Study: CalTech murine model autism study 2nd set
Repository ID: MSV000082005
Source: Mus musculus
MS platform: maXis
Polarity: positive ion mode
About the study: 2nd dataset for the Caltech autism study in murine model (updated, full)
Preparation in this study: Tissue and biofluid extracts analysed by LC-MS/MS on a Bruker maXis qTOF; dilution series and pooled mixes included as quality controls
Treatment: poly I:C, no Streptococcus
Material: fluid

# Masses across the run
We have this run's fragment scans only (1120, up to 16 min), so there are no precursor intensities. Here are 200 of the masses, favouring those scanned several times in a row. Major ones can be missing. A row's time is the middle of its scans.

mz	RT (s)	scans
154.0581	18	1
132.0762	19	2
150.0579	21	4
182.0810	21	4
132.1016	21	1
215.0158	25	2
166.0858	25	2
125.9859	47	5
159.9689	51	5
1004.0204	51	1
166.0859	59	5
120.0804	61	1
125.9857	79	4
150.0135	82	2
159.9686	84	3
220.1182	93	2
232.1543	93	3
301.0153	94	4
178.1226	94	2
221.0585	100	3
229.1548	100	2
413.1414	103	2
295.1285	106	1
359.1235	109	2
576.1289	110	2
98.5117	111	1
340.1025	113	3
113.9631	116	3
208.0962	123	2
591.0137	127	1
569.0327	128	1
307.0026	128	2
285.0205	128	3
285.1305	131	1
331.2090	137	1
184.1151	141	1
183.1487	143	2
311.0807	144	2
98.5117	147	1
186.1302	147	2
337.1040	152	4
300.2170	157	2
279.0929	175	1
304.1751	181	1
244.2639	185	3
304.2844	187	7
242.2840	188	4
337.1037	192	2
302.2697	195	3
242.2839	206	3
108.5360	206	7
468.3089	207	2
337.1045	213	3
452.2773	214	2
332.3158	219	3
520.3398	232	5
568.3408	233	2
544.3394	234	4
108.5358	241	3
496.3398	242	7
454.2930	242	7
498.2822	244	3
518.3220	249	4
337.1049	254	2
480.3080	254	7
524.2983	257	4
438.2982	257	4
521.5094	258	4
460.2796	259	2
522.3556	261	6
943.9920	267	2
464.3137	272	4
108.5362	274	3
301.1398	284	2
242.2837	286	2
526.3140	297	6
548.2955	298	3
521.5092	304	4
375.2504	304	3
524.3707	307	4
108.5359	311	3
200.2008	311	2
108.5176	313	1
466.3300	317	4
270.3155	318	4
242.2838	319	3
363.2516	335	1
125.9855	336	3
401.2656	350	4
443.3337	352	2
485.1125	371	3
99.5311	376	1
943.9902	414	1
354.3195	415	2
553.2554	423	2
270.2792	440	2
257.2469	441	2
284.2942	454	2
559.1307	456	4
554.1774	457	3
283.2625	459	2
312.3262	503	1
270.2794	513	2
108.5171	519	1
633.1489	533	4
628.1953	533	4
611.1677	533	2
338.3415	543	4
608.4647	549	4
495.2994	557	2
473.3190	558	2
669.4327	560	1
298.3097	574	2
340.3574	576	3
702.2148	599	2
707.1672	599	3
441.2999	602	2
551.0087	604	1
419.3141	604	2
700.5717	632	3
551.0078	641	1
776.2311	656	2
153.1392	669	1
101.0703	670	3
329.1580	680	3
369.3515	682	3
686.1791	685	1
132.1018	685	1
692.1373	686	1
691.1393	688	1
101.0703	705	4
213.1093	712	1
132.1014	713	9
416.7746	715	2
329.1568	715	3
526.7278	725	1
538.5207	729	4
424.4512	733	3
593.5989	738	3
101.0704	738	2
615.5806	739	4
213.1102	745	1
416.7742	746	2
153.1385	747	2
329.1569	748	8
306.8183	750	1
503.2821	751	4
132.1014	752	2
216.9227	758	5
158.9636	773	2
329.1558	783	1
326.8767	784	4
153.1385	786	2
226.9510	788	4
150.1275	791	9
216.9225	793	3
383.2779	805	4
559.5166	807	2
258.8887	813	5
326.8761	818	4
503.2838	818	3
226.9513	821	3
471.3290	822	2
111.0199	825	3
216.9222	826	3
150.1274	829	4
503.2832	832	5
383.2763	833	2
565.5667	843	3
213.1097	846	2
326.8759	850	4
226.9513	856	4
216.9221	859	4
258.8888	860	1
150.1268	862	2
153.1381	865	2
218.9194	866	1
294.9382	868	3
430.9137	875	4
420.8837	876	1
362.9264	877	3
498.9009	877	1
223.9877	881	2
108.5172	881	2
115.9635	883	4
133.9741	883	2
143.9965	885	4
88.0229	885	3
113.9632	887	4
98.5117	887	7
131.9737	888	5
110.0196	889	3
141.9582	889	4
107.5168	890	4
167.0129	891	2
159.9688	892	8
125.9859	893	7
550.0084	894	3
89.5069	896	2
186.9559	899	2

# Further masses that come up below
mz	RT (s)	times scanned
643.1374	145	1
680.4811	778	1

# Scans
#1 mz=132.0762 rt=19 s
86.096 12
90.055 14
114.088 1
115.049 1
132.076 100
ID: Best structure, with high confidence: Creatine, CN(CC(=O)O)C(=N)N (C4H9N3O2, [M+H]+).
Annotated peaks: 132.076: C4H10N3O2+ (precursor); 90.055: C3H8NO2+
Ranked candidates for C4H9N3O2 [M+H]+: Creatine, CN(CC(=O)O)C(=N)N 0.92; other 0.08

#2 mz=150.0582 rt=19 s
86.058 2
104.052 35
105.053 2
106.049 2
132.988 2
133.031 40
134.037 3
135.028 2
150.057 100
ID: Best structure, with high confidence: Methionine, CSCCC(N)C(=O)O (C5H11NO2S, [M+H]+).
Annotated peaks: 150.057: C5H12NO2S+ (precursor); 133.031: C5H9O2S+; 104.052: C4H10NS+
Ranked candidates for C5H11NO2S [M+H]+: Methionine, CSCCC(N)C(=O)O 0.91; other 0.09

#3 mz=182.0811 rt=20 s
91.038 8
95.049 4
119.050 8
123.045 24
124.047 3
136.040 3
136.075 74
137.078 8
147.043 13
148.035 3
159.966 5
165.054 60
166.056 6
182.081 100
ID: [M+H]+, C9H11NO3, NC(Cc1ccc(O)cc1)C(=O)O, Tyrosine [level 2].
Annotated peaks: 182.081: C9H12NO3+ (precursor); 165.054: C9H9O3+; 147.043: C9H7O2+; 136.075: C8H10NO+; 123.045: C7H7O2+; 119.050: C8H7O+; 95.049: C6H7O+

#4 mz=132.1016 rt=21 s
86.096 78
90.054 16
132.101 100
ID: [M+H]+ of C6H13NO2; a weak lead is Leucine, CC(C)CC(N)C(=O)O or something close to it.
Annotated peaks: 132.101: C6H14NO2+ (precursor); 90.054: C3H8NO2+; 86.096: C5H12N+

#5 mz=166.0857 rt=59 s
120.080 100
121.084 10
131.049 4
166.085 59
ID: Best structure, with high confidence: Phenylalanine, NC(Cc1ccccc1)C(=O)O (C9H11NO2, [M+H]+).
Annotated peaks: 166.085: C9H12NO2+ (precursor); 131.049: C9H7O+; 120.080: C8H10N+ phenylalanine immonium
Ranked candidates for C9H11NO2 [M+H]+: Phenylalanine, NC(Cc1ccccc1)C(=O)O 0.93; other 0.07

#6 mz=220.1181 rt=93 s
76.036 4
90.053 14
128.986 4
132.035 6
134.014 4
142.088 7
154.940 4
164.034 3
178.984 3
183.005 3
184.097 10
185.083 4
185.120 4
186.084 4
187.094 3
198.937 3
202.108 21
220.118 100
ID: [M+H]+ of C9H17NO5; a weak lead is pantothenic acid, CC(C)(CO)C(O)C(=O)NCCC(=O)O or something close to it.

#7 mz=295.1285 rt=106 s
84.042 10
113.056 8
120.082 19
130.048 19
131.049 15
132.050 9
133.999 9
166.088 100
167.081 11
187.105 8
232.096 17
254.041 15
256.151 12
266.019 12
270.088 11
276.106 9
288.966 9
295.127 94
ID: [M+H]+ of C14H18N2O5; best candidate, uncertain: Glutamylphenylalanine, NC(CCC(=O)NC(Cc1ccccc1)C(=O)O)C(=O)O. Likely class: Carboxylic acids and derivatives.
Annotated peaks: 295.127: C14H19N2O5+ (precursor); 232.096: C13H14NO3+; 167.081: C8H11N2O2+; 166.088: C9H12NO2+; 131.049: C9H7O+; 120.082: C8H10N+
Ranked candidates for C14H18N2O5 [M+H]+: Glutamylphenylalanine, NC(CCC(=O)NC(Cc1ccccc1)C(=O)O)C(=O)O 0.56; 4-amino-4-[(1-carboxy-2-phenylethyl)carbamoyl]butanoic acid, NC(CCC(=O)O)C(=O)NC(Cc1ccccc1)C(=O)O 0.03; other 0.41

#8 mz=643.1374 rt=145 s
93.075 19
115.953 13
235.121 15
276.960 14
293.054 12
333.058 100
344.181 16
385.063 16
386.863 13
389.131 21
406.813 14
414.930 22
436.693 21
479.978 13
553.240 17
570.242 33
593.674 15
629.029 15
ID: [2M+Na]+ of C12H14N4O4S, probably Sulfadimethoxine, COc1cc(NS(=O)(=O)c2ccc(N)cc2)nc(OC)n1. Likely class: Benzene and substituted derivatives. Another ion of the same compound would help confirm this.

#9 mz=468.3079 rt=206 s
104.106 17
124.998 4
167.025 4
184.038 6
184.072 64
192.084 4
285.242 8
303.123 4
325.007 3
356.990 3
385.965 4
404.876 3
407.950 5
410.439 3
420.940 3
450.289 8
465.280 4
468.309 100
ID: Level 3: LPC 14:0 | C22H46NO7P | [M+H]+.
Annotated peaks: 468.309: C22H47NO7P+ (precursor); 285.242: C17H33O3+; 184.072: C5H15NO4P+; 184.038: C4H11NO5P+; 104.106: C5H14NO+

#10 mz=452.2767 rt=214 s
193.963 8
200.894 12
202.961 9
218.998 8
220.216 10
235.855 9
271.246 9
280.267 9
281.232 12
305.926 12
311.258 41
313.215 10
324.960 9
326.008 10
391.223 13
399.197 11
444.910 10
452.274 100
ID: Level 3: LPE 16:1 | C21H42NO7P | [M+H]+.
Annotated peaks: 452.274: C21H43NO7P+ (precursor); 391.223: C19H36O6P+; 313.215: C14H34O5P+; 311.258: C19H35O3+

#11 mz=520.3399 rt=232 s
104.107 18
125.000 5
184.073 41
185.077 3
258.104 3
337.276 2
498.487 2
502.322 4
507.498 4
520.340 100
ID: LPC 18:2, C26H50NO7P, [M+H]+; lysophosphatidylcholine by its class-specific fragments.
Annotated peaks: 520.340: C26H51NO7P+ (precursor); 184.073: C5H15NO4P+; 125.000: C2H6O4P+; 104.107: C5H14NO+

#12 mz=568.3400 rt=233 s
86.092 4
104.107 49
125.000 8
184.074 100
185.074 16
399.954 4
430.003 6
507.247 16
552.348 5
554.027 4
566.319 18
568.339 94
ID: Fragments are those of a lysophosphatidylcholine. Mass fits LPC 22:6, C30H50NO7P, as [M+H]+.
Annotated peaks: 568.339: C30H51NO7P+ (precursor); 184.074: C5H15NO4P+; 125.000: C2H6O4P+; 104.107: C5H14NO+

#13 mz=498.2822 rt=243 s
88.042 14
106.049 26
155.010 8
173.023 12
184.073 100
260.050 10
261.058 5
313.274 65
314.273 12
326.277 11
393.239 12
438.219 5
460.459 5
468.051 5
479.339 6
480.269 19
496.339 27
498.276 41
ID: Probably LPS 16:0, C22H44NO9P, as [M+H]+.
Annotated peaks: 480.269: C22H43NO8P+; 393.239: C19H38O6P+; 313.274: C19H37O3+; 184.073: C5H15NO4P+; 155.010: C3H8O5P+; 106.049: C3H8NO3+

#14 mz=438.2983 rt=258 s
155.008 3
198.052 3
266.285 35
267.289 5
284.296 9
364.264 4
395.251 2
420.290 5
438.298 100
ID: Tentative: LPE O-16:1 (C21H44NO6P, [M+H]+).
Annotated peaks: 438.298: C21H45NO6P+ (precursor); 420.290: C21H43NO5P+; 284.296: C18H38NO+; 266.285: C18H36N+; 198.052: C5H13NO5P+

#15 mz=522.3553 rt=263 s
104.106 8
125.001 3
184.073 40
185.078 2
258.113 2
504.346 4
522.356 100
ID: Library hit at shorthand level: LPC 18:1 | C26H52NO7P | [M+H]+. Double-bond position and branching are not determined.
Annotated peaks: 522.356: C26H53NO7P+ (precursor); 504.346: C26H51NO6P+; 184.073: C5H15NO4P+; 125.001: C2H6O4P+

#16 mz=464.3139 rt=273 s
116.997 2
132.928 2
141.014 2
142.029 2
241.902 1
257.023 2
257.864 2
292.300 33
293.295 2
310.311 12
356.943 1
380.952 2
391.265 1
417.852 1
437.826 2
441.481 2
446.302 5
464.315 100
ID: Tentatively the lipid LPE O-18:2 (C23H46NO6P, [M+H]+).
Annotated peaks: 464.315: C23H47NO6P+ (precursor); 446.302: C23H45NO5P+; 310.311: C20H40NO+; 292.300: C20H38N+

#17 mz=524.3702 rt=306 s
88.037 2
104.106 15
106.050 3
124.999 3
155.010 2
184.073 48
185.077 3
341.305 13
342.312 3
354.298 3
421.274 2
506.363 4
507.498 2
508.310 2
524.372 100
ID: Lipid: LPC 18:0 (C26H54NO7P, [M+H]+). Branching and the place of the chain on the backbone are not determined.
Annotated peaks: 524.372: C26H55NO7P+ (precursor); 506.363: C26H53NO6P+; 421.274: C21H42O6P+; 341.305: C21H41O3+; 184.073: C5H15NO4P+; 155.010: C3H8O5P+; 106.050: C3H8NO3+

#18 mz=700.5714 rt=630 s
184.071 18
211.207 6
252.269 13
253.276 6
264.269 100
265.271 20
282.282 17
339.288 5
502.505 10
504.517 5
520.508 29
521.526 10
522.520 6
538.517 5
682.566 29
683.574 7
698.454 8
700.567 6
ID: hexosylceramide; HexCer 18:1;O2/16:0; C40H77NO8; [M+H]+.
Annotated peaks: 700.567: C40H78NO8+ (precursor); 682.566: C40H76NO7+; 538.517: C34H68NO3+; 520.508: C34H66NO2+; 504.517: C34H66NO+; 339.288: C21H39O3+; 282.282: C18H36NO+; 264.269: C18H34N+; 252.269: C17H34N+; 211.207: C14H27O+

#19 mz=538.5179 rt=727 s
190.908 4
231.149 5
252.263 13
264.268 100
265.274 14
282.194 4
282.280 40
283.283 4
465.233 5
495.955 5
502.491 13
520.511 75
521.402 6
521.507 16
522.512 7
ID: The fragments point to ceramide: Cer 18:1;O2/16:0, C34H67NO3, [M+H]+.
Annotated peaks: 520.511: C34H66NO2+; 282.280: C18H36NO+; 264.268: C18H34N+

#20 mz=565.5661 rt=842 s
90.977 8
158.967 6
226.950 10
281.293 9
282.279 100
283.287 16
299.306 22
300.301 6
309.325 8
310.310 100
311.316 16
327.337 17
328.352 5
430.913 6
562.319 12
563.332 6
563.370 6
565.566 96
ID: [M+H]+ of C36H72N2O2; a weak lead is N-[2-(hexadecanoylamino)ethyl]octadecanamide, CCCCCCCCCCCCCCCCCC(=O)NCCNC(=O)CCCCCCCCCCCCCCC or something close to it.
Annotated peaks: 565.566: C36H73N2O2+ (precursor); 327.337: C20H43N2O+; 310.310: C20H40NO+; 309.325: C20H41N2+; 299.306: C18H39N2O+; 282.279: C18H36NO+
Ranked candidates for C36H72N2O2 [M+H]+: N-[2-(hexadecanoylamino)ethyl]octadecanamide, CCCCCCCCCCCCCCCCCC(=O)NCCNC(=O)CCCCCCCCCCCCCCC 0.44; other 0.56

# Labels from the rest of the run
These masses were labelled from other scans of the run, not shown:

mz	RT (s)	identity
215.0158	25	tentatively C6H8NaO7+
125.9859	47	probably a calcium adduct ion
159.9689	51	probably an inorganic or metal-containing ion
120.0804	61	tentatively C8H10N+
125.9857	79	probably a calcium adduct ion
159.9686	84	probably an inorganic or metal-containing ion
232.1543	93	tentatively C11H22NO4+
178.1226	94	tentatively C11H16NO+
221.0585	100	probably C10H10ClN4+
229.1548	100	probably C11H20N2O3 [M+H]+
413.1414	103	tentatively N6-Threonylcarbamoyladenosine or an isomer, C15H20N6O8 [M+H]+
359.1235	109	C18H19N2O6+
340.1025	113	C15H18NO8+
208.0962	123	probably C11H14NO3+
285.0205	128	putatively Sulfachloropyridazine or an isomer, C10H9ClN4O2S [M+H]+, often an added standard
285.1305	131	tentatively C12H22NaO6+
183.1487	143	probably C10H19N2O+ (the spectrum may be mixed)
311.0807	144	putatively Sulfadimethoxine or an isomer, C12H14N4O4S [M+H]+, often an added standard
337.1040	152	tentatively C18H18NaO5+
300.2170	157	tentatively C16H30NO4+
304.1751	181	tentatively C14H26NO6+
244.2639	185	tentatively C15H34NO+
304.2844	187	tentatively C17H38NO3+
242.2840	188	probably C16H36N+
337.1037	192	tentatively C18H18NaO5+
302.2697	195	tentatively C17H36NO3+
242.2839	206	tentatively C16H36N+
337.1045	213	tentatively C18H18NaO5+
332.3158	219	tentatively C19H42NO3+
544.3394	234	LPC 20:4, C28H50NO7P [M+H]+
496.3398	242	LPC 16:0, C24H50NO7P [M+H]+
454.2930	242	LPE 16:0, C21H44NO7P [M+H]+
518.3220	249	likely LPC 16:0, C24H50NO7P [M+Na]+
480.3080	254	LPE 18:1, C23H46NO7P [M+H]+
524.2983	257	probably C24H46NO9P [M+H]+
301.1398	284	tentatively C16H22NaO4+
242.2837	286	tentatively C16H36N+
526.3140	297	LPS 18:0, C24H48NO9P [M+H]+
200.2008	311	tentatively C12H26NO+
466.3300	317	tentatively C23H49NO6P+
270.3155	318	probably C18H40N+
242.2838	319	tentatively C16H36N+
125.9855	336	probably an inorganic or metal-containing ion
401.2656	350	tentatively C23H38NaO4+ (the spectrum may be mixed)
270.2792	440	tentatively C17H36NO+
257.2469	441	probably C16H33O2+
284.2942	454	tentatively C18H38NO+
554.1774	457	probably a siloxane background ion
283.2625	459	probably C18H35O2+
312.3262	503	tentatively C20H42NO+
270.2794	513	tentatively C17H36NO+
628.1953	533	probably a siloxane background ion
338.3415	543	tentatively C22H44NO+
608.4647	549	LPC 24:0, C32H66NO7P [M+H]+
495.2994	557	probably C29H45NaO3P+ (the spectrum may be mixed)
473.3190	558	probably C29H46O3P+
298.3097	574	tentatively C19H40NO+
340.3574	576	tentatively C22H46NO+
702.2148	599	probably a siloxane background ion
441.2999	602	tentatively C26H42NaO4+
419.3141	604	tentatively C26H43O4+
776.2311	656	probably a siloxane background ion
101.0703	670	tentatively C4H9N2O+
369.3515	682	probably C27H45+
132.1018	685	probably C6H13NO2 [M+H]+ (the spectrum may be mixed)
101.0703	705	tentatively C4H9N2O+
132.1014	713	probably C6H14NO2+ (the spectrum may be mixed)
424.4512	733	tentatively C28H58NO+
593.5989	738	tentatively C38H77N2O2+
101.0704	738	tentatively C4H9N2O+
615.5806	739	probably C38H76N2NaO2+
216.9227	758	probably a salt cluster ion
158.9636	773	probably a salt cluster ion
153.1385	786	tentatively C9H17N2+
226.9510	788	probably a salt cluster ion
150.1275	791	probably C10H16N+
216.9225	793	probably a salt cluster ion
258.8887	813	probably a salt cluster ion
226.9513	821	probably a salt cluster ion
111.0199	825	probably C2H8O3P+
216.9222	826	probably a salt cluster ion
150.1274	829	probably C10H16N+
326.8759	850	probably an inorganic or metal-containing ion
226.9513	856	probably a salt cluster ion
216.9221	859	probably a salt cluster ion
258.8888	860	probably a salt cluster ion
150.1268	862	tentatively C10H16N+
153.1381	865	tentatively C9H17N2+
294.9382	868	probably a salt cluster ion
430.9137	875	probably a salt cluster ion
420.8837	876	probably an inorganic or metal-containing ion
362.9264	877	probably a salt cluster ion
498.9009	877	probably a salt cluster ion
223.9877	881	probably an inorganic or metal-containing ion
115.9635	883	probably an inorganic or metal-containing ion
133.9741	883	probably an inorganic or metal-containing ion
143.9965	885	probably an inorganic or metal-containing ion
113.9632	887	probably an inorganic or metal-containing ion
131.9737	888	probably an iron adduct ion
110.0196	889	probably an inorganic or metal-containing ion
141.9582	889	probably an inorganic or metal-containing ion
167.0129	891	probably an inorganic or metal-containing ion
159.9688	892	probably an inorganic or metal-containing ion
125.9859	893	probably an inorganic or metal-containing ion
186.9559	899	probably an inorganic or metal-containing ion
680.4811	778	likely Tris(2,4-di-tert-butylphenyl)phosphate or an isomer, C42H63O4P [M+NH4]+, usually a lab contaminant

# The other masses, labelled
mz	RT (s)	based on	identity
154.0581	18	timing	probably [M+Na]+ of the molecule that gives 132.0762 (Creatine)
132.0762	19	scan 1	Creatine, C4H9N3O2 [M+H]+
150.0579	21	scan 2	Methionine, C5H11NO2S [M+H]+
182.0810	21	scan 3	putatively Tyrosine, C9H11NO3 [M+H]+
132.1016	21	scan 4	tentatively Leucine or an isomer, C6H13NO2 [M+H]+
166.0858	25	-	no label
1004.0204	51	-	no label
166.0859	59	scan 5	Phenylalanine, C9H11NO2 [M+H]+
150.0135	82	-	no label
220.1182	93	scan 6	tentatively pantothenic acid or an isomer, C9H17NO5 [M+H]+
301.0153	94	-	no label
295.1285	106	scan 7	tentatively Glutamylphenylalanine, C14H18N2O5 [M+H]+
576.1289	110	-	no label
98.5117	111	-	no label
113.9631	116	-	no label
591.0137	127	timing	probably [2M+Na]+ of the molecule that gives 285.0205 (putatively Sulfachloropyridazine or an isomer), often an added standard
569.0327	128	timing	probably [2M+H]+ of the molecule that gives 285.0205 (putatively Sulfachloropyridazine or an isomer), often an added standard
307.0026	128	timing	probably [M+Na]+ of the molecule that gives 285.0205 (putatively Sulfachloropyridazine or an isomer), often an added standard
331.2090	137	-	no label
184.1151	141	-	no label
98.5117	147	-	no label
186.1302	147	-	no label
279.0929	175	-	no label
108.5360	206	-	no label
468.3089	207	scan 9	LPC 14:0, C22H46NO7P [M+H]+
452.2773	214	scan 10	LPE 16:1, C21H42NO7P [M+H]+
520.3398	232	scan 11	LPC 18:2, C26H50NO7P [M+H]+
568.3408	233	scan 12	LPC 22:6, C30H50NO7P [M+H]+
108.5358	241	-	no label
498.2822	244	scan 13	likely LPS 16:0, C22H44NO9P [M+H]+
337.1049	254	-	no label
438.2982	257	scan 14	tentatively LPE O-16:1 or an isomer, C21H44NO6P [M+H]+
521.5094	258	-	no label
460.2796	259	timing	probably [M+Na]+ of the molecule that gives 438.2982 (tentatively LPE O-16:1 or an isomer)
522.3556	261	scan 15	putatively LPC 18:1, C26H52NO7P [M+H]+
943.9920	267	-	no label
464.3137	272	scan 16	tentatively LPE O-18:2, C23H46NO6P [M+H]+
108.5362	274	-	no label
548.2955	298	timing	probably [M+Na]+ of the molecule that gives 526.3140 (LPS 18:0)
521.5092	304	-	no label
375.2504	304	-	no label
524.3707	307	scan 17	LPC 18:0, C26H54NO7P [M+H]+
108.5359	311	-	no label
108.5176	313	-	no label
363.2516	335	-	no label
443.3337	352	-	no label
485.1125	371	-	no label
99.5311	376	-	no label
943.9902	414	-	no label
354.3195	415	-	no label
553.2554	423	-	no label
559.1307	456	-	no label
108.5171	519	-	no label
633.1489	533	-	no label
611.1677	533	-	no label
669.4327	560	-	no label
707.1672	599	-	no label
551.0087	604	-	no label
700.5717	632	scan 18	HexCer 18:1;O2/16:0, C40H77NO8 [M+H]+
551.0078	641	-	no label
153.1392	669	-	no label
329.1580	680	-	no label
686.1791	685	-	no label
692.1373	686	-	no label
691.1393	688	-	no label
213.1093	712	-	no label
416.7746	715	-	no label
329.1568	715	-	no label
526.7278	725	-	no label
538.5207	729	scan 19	Cer 18:1;O2/16:0, C34H67NO3 [M+H]+
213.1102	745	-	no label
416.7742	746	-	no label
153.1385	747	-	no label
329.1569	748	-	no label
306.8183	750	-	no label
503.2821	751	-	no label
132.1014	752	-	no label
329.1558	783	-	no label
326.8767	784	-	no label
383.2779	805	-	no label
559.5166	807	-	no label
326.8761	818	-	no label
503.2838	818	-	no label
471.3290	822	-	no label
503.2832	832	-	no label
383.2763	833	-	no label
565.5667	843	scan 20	tentatively N-[2-(hexadecanoylamino)ethyl]octadecanamide or an isomer, C36H72N2O2 [M+H]+, usually a lab contaminant
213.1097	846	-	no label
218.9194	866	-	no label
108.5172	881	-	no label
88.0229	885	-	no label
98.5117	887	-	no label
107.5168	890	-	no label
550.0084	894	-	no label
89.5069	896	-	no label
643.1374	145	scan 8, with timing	probably [2M+Na]+ of the molecule that gives 311.0807 (putatively Sulfadimethoxine or an isomer), often an added standard

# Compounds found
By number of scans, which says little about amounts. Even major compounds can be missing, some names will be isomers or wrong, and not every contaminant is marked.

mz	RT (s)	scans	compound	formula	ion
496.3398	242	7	LPC 16:0	C24H50NO7P	[M+H]+
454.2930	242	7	LPE 16:0	C21H44NO7P	[M+H]+
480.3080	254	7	LPE 18:1	C23H46NO7P	[M+H]+
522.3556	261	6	putatively LPC 18:1	C26H52NO7P	[M+H]+
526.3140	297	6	LPS 18:0	C24H48NO9P	[M+H]+
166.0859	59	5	Phenylalanine	C9H11NO2	[M+H]+
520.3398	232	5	LPC 18:2	C26H50NO7P	[M+H]+
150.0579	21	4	Methionine	C5H11NO2S	[M+H]+
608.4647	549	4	LPC 24:0	C32H66NO7P	[M+H]+
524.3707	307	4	LPC 18:0	C26H54NO7P	[M+H]+
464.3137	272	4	tentatively LPE O-18:2	C23H46NO6P	[M+H]+
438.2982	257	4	tentatively LPE O-16:1 or an isomer	C21H44NO6P	[M+H]+
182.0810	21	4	putatively Tyrosine	C9H11NO3	[M+H]+
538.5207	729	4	Cer 18:1;O2/16:0	C34H67NO3	[M+H]+
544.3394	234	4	LPC 20:4	C28H50NO7P	[M+H]+
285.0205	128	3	putatively Sulfachloropyridazine or an isomer, often an added standard	C10H9ClN4O2S	[M+H]+
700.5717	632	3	HexCer 18:1;O2/16:0	C40H77NO8	[M+H]+
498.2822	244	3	likely LPS 16:0	C22H44NO9P	[M+H]+
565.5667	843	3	tentatively N-[2-(hexadecanoylamino)ethyl]octadecanamide or an isomer, usually a lab contaminant	C36H72N2O2	[M+H]+
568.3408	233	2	LPC 22:6	C30H50NO7P	[M+H]+
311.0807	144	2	putatively Sulfadimethoxine or an isomer, often an added standard	C12H14N4O4S	[M+H]+
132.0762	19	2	Creatine	C4H9N3O2	[M+H]+
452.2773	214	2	LPE 16:1	C21H42NO7P	[M+H]+
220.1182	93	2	tentatively pantothenic acid or an isomer	C9H17NO5	[M+H]+
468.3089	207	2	LPC 14:0	C22H46NO7P	[M+H]+
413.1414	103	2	tentatively N6-Threonylcarbamoyladenosine or an isomer	C15H20N6O8	[M+H]+
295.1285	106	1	tentatively Glutamylphenylalanine	C14H18N2O5	[M+H]+
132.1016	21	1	tentatively Leucine or an isomer	C6H13NO2	[M+H]+
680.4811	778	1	likely Tris(2,4-di-tert-butylphenyl)phosphate or an isomer, usually a lab contaminant	C42H63O4P	[M+NH4]+